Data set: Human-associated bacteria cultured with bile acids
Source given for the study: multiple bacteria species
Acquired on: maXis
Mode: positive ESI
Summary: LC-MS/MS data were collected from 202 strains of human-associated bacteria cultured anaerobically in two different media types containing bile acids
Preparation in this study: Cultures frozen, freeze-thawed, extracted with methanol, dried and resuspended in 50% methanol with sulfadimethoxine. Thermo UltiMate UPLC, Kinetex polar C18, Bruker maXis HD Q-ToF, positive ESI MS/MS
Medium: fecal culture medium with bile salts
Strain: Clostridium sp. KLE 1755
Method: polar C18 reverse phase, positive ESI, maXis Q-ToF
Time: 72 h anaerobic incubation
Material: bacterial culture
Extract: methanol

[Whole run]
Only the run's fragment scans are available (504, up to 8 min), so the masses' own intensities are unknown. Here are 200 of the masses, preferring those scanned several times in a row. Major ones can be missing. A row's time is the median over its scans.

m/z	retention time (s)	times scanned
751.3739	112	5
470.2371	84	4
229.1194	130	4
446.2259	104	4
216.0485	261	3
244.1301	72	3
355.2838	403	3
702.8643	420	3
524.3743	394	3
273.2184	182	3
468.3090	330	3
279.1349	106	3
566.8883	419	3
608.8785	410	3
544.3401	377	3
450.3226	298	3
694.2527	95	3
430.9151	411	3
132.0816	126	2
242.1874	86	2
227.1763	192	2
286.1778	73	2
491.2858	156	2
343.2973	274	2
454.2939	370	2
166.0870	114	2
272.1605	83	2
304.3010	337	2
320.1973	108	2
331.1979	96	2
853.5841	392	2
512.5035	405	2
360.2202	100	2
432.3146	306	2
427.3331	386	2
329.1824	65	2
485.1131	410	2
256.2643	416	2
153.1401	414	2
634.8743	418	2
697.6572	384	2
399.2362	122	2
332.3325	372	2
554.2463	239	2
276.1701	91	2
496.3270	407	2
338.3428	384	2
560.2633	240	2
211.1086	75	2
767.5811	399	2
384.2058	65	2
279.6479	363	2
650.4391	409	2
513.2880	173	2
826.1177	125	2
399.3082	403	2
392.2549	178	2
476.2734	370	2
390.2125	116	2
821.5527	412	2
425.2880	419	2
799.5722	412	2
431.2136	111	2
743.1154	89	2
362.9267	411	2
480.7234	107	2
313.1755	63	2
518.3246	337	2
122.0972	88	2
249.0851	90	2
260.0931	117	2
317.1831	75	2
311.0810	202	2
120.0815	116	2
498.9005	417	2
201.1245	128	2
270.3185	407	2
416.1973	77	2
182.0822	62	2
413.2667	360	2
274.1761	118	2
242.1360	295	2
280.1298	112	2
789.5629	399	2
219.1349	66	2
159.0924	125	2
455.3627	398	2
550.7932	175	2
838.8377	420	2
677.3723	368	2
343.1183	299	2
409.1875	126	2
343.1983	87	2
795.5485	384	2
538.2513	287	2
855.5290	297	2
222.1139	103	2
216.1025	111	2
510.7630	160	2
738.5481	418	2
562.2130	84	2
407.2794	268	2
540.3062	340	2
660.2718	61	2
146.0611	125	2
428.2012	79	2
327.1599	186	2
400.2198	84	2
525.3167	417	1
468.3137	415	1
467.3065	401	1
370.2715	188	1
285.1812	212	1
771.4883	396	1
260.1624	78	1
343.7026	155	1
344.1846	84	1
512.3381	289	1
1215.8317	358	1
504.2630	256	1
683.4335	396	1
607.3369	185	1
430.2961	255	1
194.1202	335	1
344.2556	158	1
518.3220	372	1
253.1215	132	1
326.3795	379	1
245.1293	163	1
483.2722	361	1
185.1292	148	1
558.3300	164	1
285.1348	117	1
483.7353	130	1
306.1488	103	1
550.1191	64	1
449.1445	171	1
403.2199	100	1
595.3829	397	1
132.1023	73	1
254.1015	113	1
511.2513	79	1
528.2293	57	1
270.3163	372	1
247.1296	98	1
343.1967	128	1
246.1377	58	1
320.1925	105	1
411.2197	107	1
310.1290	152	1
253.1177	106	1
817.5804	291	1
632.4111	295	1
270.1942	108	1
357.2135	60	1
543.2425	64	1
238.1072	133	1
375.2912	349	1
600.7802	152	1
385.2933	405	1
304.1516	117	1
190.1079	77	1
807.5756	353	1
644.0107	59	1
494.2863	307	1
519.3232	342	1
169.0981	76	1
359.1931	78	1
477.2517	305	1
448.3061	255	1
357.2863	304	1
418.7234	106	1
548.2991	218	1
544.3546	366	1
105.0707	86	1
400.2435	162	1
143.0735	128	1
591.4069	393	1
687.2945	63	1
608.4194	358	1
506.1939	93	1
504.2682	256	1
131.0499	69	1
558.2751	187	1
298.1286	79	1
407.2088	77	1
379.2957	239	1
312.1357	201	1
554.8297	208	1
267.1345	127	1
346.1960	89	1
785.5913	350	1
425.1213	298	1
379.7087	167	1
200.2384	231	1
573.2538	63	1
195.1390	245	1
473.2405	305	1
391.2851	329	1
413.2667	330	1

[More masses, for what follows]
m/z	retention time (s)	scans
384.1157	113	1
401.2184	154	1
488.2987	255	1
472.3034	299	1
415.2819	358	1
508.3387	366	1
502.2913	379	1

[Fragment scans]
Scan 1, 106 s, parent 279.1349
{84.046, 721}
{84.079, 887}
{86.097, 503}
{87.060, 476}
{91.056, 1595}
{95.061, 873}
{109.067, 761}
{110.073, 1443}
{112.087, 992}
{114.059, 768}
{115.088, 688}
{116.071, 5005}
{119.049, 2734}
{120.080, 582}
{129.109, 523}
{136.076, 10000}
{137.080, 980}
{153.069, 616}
[M+H]+ of C14H18N2O4: tyrosyl-proline, NC(Cc1ccc(O)cc1)C(=O)N1CCCC1C(=O)O, or an isomer much like it. Confidence 0.91.

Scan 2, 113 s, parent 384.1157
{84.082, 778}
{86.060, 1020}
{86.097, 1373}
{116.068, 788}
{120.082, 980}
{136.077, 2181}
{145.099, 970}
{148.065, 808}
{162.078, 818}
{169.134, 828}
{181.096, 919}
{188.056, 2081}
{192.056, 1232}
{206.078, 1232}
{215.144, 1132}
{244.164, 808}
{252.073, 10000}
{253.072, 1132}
Neutral losses: C5H8O4 to 252.073. Assigned ions: 206.078 C6H12N3O5+, 162.078 C7H8N5+, 86.097 C5H12N+, 86.060 C4H8NO+. [M+H]+ of C14H17N5O8; best candidate, uncertain: S-N6-succinyladenosine, O=C(O)CC(Nc1ncnc2c1ncn2C1OC(CO)C(O)C1O)C(=O)O. Confidence 0.67.
Chance of each structure for C14H17N5O8 [M+H]+: S-N6-succinyladenosine, O=C(O)CC(Nc1ncnc2c1ncn2C1OC(CO)C(O)C1O)C(=O)O, p=0.67; other, p=0.33

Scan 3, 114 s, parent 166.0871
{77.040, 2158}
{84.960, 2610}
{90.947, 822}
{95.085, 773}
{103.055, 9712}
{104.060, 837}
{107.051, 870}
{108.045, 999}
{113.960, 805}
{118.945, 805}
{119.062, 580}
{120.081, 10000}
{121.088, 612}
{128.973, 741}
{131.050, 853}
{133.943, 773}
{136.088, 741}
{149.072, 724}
Neutral losses: CH2O2 to 120.081. Fragments: 120.081 C8H10N+, 108.045 C6H6NO+, 103.055 C8H7+. Likely Phenylalanine, NC(Cc1ccccc1)C(=O)O (C9H11NO2, [M+H]+). Confidence 0.82.
Chance of each structure for C9H11NO2 [M+H]+: Phenylalanine, NC(Cc1ccccc1)C(=O)O, p=0.82; other, p=0.18

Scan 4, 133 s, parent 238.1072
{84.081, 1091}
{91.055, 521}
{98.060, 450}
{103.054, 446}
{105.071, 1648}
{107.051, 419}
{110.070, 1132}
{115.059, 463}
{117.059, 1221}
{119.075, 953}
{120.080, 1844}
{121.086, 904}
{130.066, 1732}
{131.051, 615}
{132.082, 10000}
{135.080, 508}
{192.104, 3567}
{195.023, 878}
[M+H]+ of C12H15NO4; a weak lead is 2-[(2-methoxyacetyl)amino]-3-phenylpropanoic acid, COCC(=O)NC(Cc1ccccc1)C(=O)O or something close to it. Confidence 0.51. Likely class: Carboxylic acids and derivatives.
Chance of each structure for C12H15NO4 [M+H]+: 2-[(2-methoxyacetyl)amino]-3-phenylpropanoic acid, COCC(=O)NC(Cc1ccccc1)C(=O)O, p=0.34; N-lactoyl-phenylalanine, CC(O)C(=O)NC(Cc1ccccc1)C(=O)O, p=0.05; other, p=0.61

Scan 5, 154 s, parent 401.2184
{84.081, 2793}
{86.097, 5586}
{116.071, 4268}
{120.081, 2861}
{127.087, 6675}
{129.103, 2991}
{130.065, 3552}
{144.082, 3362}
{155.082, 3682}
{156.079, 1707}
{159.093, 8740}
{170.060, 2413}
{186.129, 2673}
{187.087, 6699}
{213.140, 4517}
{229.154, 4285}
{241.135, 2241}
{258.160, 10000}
[M+H]+ of C21H28N4O4; a weak lead is CC(C)C(NC(=O)C(N)Cc1c[nH]c2ccccc12)C(=O)N1CCCC1C(=O)O or something close to it. Confidence 0.51. Likely class: Carboxylic acids and derivatives.
Chance of each structure for C21H28N4O4 [M+H]+: CC(C)C(NC(=O)C(N)Cc1c[nH]c2ccccc12)C(=O)N1CCCC1C(=O)O, p=0.31; other, p=0.69

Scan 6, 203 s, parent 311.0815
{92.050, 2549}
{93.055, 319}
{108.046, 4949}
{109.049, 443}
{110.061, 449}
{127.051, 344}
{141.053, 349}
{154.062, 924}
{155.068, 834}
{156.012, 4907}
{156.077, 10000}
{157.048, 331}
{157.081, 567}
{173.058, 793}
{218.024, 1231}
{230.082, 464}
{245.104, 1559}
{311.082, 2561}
Assigned product ions: 245.104 C12H13N4O2+, 218.024 C6H8N3O4S+, 156.077 C6H10N3O2+, 110.061 C6H8NO+, 92.050 C6H6N+. Level 2: Sulfadimethoxine | C12H14N4O4S | [M+H]+ | COc1cc(NS(=O)(=O)c2ccc(N)cc2)nc(OC)n1 Ambiguous: Sulfadoxine (COc1ncnc(NS(=O)(=O)c2ccc(N)cc2)c1OC) fits too. Belongs to Benzene and substituted derivatives.

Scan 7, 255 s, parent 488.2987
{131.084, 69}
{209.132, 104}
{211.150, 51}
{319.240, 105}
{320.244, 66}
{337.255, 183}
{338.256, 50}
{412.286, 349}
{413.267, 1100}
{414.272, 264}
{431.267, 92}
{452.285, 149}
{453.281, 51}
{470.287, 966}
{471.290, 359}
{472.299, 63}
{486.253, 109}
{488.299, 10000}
Neutral losses: H2O to 470.287, C2H5NO2 to 413.267. [M+Na]+ of C26H43NO6; probably glycocholic acid, CC(CCC(=O)NCC(=O)O)C1CCC2C3C(O)CC4CC(O)CCC4(C)C3CC(O)C12C or a near isomer. Confidence 0.78.
Chance of each structure for C26H43NO6 [M+Na]+: glycocholic acid, CC(CCC(=O)NCC(=O)O)C1CCC2C3C(O)CC4CC(O)CCC4(C)C3CC(O)C12C, p=0.37; CC(CCC(=O)NCC(=O)O)C1CCC2C3CC(O)C4CC(O)CCC4(C)C3CC(O)C12C, p=0.11; CC(CCC(=O)NCC(=O)O)C1CCC2C3(O)CCC4CC(O)CCC4(C)C3CC(O)C12C, p=0.05; other, p=0.47

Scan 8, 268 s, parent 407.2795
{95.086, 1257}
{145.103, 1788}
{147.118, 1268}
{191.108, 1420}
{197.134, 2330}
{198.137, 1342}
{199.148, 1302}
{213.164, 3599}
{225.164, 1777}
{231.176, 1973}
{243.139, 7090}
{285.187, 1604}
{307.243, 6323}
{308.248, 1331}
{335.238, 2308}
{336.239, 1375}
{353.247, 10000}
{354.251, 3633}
Neutral losses: 3 H2O to 353.247. Likely 3-alpha-7-beta-12-keto, CC(CCC(=O)O)C1CCC2C3C(O)CC4CC(O)CCC4(C)C3CC(=O)C12C (C24H38O5, [M+H]+).

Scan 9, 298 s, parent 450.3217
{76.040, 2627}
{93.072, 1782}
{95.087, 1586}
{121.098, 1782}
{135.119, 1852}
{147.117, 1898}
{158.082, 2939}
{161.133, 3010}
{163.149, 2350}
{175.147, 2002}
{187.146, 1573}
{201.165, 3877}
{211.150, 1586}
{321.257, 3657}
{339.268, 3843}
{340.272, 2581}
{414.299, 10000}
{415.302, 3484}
The precursor loses H4O2 (two waters) to 414.299. C26H43NO5, [M+H]+: Glycoursodeoxycholic acid or an isomer (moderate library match). CC(CCC(=O)NCC(=O)O)C1CCC2C3C(O)CC4CC(O)CCC4(C)C3CCC12C Alternative with the same formula: glycodeoxycholic acid (CC(CCC(=O)NCC(=O)O)C1CCC2C3CCC4CC(O)CCC4(C)C3CC(O)C12C). (Lipids and lipid-like molecules / Steroids and steroid derivatives)

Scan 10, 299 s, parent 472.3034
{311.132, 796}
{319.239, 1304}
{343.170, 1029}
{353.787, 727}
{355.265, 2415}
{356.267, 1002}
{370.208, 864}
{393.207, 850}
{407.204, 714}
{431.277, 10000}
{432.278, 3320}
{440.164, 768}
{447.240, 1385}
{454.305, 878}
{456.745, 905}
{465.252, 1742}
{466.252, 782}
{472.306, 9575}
Elutes with scan 9, and the two masses fit one molecule, C26H43NO5, as [M+H]+ there and [M+Na]+ here. Going by this scan only: [M+Na]+ of C26H43NO5; a weak lead is glycodeoxycholic acid, CC(CCC(=O)NCC(=O)O)C1CCC2C3CCC4CC(O)CCC4(C)C3CC(O)C12C or something close to it. Confidence 0.53. Likely class: Steroids and steroid derivatives. A better scan would help confirm this.
Chance of each structure for C26H43NO5 [M+Na]+: glycodeoxycholic acid, CC(CCC(=O)NCC(=O)O)C1CCC2C3CCC4CC(O)CCC4(C)C3CC(O)C12C, p=0.23; CC(CCC(=O)O)C1CCC2C3CCC4CC(OC(=O)CN)CCC4(C)C3CC(O)C12C, p=0.05; other, p=0.72

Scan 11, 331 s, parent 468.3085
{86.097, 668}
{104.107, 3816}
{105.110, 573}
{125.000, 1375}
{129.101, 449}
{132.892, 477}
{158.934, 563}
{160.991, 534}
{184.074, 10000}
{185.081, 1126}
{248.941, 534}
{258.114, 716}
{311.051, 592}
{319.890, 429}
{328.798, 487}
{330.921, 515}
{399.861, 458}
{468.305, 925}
Peaks explained: 185.081 C9H13O4+, 184.074 C5H15NO4P+, 125.000 C2H6O4P+, 104.107 C5H14NO+. [M+H]+ of LPC 14:0, C22H46NO7P (rule-based lipid annotation).

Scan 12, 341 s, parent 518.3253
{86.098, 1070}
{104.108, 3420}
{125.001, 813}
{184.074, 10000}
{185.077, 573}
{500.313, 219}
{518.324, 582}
LPC 18:3, C26H48NO7P, [M+H]+; lysophosphatidylcholine by its class-specific fragments.

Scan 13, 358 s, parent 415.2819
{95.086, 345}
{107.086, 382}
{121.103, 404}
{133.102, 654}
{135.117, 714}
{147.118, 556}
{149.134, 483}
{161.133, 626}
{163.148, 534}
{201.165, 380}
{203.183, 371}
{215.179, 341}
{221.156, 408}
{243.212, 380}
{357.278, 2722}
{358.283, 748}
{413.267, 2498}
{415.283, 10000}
[M+Na]+ of C24H40O4: Deoxycholic acid, CC(CCC(=O)O)C1CCC2C3CCC4CC(O)CCC4(C)C3CC(O)C12C, or an isomer much like it.

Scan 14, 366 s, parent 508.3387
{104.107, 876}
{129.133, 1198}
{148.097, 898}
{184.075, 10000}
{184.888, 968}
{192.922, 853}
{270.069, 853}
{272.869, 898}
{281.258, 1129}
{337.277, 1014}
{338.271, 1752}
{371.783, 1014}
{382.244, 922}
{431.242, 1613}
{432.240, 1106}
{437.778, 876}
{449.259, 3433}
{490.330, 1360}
Neutral losses: H2O to 490.330. Assigned ions: 490.330 C25H49NO6P+, 184.075 C12H10NO+, 148.097 C6H14NO3+. Probably LPC 17:1, C25H50NO7P, as [M+H]+. Confidence 0.76.

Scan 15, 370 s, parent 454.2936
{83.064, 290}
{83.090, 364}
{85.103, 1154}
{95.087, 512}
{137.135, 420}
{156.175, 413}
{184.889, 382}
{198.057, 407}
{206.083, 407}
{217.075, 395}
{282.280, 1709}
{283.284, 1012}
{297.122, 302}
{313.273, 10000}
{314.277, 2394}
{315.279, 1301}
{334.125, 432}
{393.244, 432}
Peaks explained: 313.273 C19H37O3+, 282.280 C18H36NO+, 156.175 C10H22N+. LPE 16:0, C21H44NO7P, [M+H]+; lysophosphatidylethanolamine by its class-specific fragments. Branching and the place of the chain on the backbone are not determined.

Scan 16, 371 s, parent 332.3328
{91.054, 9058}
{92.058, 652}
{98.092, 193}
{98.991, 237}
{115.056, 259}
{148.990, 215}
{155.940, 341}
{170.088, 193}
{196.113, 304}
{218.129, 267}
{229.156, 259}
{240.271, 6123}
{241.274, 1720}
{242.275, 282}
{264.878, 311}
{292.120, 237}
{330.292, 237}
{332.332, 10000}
[M]+ of C23H42N; probably Benzyl-dimethyl-tetradecylammonium, CCCCCCCCCCCCCC[N+](C)(C)Cc1ccccc1 or a near isomer. Confidence 0.83. Likely class: Benzene and substituted derivatives. A better scan would help confirm this.
Chance of each structure for C23H42N [M]+: Benzyl-dimethyl-tetradecylammonium, CCCCCCCCCCCCCC[N+](C)(C)Cc1ccccc1, p=0.35; benzyl-dodecyl-methyl-propylazanium, CCCCCCCCCCCC[N+](C)(CCC)Cc1ccccc1, p=0.03; other, p=0.62

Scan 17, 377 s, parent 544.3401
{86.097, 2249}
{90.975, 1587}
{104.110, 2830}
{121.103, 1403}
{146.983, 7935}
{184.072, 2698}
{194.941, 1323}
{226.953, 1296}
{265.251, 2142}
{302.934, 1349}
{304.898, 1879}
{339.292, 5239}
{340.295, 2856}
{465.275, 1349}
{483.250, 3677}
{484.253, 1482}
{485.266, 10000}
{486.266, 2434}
Neutral losses: C3H9N to 485.266. Probably LPC 20:4, C28H50NO7P, as [M+H]+.

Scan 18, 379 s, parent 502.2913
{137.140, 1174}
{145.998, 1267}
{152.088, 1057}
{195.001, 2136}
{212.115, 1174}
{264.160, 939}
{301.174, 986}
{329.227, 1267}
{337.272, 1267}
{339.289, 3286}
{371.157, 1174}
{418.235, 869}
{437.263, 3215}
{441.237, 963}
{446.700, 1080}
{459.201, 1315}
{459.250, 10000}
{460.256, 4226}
Probably LPE 18:1, C23H46NO7P, as [M+Na]+. Confidence 0.76.

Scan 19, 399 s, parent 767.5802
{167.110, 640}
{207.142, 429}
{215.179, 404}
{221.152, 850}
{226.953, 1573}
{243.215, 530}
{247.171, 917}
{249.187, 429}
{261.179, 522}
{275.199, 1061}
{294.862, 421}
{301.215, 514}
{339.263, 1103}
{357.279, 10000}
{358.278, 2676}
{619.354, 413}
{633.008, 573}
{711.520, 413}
[M+H]+ of C48H78O7; a weak lead is CC(CCC(=O)OC1CCC2(C)C(CCC3C2CC(O)C2(C)C(C(C)CCC(=O)O)CCC32)C1)C1CCC2C3CCC4CC(O)CCC4(C)C3CC(O)C12C or something close to it. Confidence 0.50. Likely class: Steroids and steroid derivatives.

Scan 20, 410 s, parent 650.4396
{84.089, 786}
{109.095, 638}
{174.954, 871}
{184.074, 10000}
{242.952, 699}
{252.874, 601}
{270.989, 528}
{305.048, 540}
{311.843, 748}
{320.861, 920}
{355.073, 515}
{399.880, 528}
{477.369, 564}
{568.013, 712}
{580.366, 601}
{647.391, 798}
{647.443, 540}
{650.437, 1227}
Assigned ions: 477.369 C26H54O5P+, 184.074 C5H15NO4P+. Probably PC 25:1;O, C33H64NO9P, as [M+H]+. Confidence 0.76.

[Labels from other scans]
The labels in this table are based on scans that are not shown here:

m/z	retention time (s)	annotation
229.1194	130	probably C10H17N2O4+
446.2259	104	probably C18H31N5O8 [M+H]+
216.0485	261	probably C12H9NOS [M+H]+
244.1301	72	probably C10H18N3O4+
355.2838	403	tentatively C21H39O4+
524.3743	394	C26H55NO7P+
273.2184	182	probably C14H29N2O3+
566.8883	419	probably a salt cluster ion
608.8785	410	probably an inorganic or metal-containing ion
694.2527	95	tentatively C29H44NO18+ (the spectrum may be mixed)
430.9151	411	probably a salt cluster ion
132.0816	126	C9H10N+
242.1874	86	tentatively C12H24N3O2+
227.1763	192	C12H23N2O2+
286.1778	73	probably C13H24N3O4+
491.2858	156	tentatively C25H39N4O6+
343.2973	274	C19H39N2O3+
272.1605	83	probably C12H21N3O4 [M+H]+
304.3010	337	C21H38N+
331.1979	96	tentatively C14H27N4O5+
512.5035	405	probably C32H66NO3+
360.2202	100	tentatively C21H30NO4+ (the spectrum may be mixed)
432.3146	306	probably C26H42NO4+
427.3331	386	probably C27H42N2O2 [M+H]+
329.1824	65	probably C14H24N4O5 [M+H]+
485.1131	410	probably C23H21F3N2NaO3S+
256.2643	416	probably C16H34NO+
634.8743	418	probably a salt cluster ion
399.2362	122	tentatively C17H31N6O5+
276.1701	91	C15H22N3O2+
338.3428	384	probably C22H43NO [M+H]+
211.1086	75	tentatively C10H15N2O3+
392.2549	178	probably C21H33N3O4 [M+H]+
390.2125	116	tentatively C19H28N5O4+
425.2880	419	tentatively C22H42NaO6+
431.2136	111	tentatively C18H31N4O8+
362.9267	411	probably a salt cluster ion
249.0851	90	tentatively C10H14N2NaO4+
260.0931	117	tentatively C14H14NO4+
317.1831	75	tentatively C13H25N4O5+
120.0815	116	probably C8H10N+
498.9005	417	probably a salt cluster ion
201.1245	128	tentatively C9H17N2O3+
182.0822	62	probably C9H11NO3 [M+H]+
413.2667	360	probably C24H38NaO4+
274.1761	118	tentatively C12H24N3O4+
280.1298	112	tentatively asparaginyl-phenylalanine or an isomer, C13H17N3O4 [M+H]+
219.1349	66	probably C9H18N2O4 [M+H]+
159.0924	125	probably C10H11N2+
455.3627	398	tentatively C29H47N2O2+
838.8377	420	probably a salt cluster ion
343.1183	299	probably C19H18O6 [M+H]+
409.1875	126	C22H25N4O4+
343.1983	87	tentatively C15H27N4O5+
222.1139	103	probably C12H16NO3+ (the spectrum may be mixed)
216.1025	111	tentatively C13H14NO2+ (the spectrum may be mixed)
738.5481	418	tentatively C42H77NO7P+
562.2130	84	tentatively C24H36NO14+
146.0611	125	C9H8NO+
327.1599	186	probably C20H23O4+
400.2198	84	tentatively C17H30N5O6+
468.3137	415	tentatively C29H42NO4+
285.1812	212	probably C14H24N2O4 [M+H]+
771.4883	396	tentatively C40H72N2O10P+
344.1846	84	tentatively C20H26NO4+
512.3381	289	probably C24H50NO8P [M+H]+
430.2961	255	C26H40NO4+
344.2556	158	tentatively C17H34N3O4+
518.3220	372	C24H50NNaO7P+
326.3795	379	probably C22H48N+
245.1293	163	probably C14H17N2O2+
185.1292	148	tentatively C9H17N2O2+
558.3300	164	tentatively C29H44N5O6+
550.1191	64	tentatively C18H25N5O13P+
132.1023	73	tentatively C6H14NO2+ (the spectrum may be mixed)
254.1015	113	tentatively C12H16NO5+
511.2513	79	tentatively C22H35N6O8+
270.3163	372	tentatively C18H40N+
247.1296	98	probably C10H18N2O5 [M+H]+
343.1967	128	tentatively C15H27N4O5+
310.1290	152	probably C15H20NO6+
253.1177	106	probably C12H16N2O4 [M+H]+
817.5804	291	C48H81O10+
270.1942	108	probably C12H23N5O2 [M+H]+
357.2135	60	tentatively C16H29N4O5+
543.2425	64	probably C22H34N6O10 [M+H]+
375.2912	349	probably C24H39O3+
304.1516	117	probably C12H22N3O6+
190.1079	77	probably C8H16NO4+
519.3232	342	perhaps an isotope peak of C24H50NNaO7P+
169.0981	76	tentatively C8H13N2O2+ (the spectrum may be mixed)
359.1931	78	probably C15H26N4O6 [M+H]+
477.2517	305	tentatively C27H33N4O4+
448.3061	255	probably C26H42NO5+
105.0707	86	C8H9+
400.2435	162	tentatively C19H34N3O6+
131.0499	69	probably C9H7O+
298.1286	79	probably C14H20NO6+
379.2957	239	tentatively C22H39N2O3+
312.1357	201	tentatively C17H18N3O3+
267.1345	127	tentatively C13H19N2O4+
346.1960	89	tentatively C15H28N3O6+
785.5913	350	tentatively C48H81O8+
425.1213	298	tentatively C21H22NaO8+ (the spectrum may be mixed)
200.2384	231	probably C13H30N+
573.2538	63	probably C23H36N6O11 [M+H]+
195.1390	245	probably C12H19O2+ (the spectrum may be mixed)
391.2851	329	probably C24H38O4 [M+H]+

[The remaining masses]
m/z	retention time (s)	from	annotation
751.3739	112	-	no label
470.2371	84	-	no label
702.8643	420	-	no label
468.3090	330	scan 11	LPC 14:0, C22H46NO7P [M+H]+
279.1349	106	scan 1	tyrosyl-proline or an isomer, C14H18N2O4 [M+H]+
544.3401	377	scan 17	likely LPC 20:4, C28H50NO7P [M+H]+
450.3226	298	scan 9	tentatively Glycoursodeoxycholic acid or an isomer, C26H43NO5 [M+H]+
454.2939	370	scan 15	LPE 16:0, C21H44NO7P [M+H]+
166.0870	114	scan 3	likely Phenylalanine, C9H11NO2 [M+H]+
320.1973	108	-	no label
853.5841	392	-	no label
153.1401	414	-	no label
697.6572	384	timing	probably [2M+Na]+ of the molecule that gives 338.3428 (C22H43NO)
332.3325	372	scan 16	likely Benzyl-dimethyl-tetradecylammonium or an isomer, C23H42N [M]+, usually a lab contaminant
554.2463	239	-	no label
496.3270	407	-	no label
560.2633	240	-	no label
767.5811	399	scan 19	tentatively CC(CCC(=O)OC1CCC2(C)C(CCC3C2CC(O)C2(C)C(C(C)CCC(=O)O)CCC32)C1)C1CCC2C3CCC4CC(O)CCC4(C)C3CC(O)C12C or an isomer, C48H78O7 [M+H]+
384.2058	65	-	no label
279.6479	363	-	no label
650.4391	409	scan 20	likely PC 25:1;O, C33H64NO9P [M+H]+
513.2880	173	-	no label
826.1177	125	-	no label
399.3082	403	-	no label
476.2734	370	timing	probably [M+Na]+ of the molecule that gives 454.2939 (LPE 16:0)
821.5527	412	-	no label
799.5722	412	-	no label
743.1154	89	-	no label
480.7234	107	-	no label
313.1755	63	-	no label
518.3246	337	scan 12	LPC 18:3, C26H48NO7P [M+H]+
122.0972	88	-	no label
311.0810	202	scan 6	putatively Sulfadimethoxine or an isomer, C12H14N4O4S [M+H]+, often an added standard
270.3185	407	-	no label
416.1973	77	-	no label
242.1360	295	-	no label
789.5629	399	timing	probably [M+Na]+ of the molecule that gives 767.5811 (C48H78O7)
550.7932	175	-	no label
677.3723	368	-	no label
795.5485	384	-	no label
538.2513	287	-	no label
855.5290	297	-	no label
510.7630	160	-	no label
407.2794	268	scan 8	likely 3-alpha-7-beta-12-keto, C24H38O5 [M+H]+
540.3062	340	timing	probably [M+Na]+ of the molecule that gives 518.3246 (LPC 18:3)
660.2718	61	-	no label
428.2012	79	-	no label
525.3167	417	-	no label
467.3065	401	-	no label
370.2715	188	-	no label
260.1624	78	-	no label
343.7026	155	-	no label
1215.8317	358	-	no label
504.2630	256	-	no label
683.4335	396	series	probably a PEG-type polymer or detergent, in a series with steps of C2H4O
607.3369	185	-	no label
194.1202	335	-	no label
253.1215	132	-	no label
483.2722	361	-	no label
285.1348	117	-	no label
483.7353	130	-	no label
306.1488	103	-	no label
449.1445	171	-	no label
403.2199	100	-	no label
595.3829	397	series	probably a PEG-type polymer or detergent, in a series with steps of C2H4O
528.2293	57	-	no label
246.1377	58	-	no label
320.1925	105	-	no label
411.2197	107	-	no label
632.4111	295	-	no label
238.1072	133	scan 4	tentatively 2-[(2-methoxyacetyl)amino]-3-phenylpropanoic acid or an isomer, C12H15NO4 [M+H]+
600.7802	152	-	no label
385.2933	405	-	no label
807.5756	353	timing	probably [2M+Na]+ of the molecule that gives 415.2819 (likely Deoxycholic acid or an isomer)
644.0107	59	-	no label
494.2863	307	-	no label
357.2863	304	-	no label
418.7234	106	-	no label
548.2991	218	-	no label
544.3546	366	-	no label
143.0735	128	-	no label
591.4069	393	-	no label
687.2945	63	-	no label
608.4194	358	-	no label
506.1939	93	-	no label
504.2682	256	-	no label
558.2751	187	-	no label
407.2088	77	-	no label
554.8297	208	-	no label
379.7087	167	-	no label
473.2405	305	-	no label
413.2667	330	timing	probably [M+Na]+ of the molecule that gives 391.2851 (C24H38O4)
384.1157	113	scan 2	tentatively S-N6-succinyladenosine, C14H17N5O8 [M+H]+
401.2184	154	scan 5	tentatively CC(C)C(NC(=O)C(N)Cc1c[nH]c2ccccc12)C(=O)N1CCCC1C(=O)O or an isomer, C21H28N4O4 [M+H]+
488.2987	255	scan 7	likely glycocholic acid or an isomer, C26H43NO6 [M+Na]+
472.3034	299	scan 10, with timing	tentatively glycodeoxycholic acid or an isomer, C26H43NO5 [M+Na]+, though it may just be [M+Na]+ of the molecule that gives 450.3226 (tentatively Glycoursodeoxycholic acid or an isomer)
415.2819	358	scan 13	likely Deoxycholic acid or an isomer, C24H40O4 [M+Na]+
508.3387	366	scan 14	likely LPC 17:1, C25H50NO7P [M+H]+
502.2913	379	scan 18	likely LPE 18:1, C23H46NO7P [M+Na]+

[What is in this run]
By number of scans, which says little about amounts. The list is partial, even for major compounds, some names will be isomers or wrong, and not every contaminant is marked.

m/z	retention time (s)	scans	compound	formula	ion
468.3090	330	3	LPC 14:0	C22H46NO7P	[M+H]+
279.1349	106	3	tyrosyl-proline or an isomer	C14H18N2O4	[M+H]+
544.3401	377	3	likely LPC 20:4	C28H50NO7P	[M+H]+
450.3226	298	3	tentatively Glycoursodeoxycholic acid or an isomer	C26H43NO5	[M+H]+
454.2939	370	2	LPE 16:0	C21H44NO7P	[M+H]+
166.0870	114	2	likely Phenylalanine	C9H11NO2	[M+H]+
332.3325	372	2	likely Benzyl-dimethyl-tetradecylammonium or an isomer, usually a lab contaminant	C23H42N	[M]+
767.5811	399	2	tentatively CC(CCC(=O)OC1CCC2(C)C(CCC3C2CC(O)C2(C)C(C(C)CCC(=O)O)CCC32)C1)C1CCC2C3CCC4CC(O)CCC4(C)C3CC(O)C12C or an isomer	C48H78O7	[M+H]+
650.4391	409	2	likely PC 25:1;O	C33H64NO9P	[M+H]+
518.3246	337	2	LPC 18:3	C26H48NO7P	[M+H]+
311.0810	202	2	putatively Sulfadimethoxine or an isomer, often an added standard	C12H14N4O4S	[M+H]+
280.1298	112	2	tentatively asparaginyl-phenylalanine or an isomer	C13H17N3O4	[M+H]+
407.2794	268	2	likely 3-alpha-7-beta-12-keto	C24H38O5	[M+H]+
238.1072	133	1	tentatively 2-[(2-methoxyacetyl)amino]-3-phenylpropanoic acid or an isomer	C12H15NO4	[M+H]+
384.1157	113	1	tentatively S-N6-succinyladenosine	C14H17N5O8	[M+H]+
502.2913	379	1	likely LPE 18:1	C23H46NO7P	[M+Na]+
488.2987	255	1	likely glycocholic acid or an isomer	C26H43NO6	[M+Na]+
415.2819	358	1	likely Deoxycholic acid or an isomer	C24H40O4	[M+Na]+
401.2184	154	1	tentatively CC(C)C(NC(=O)C(N)Cc1c[nH]c2ccccc12)C(=O)N1CCCC1C(=O)O or an isomer	C21H28N4O4	[M+H]+
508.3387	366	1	likely LPC 17:1	C25H50NO7P	[M+H]+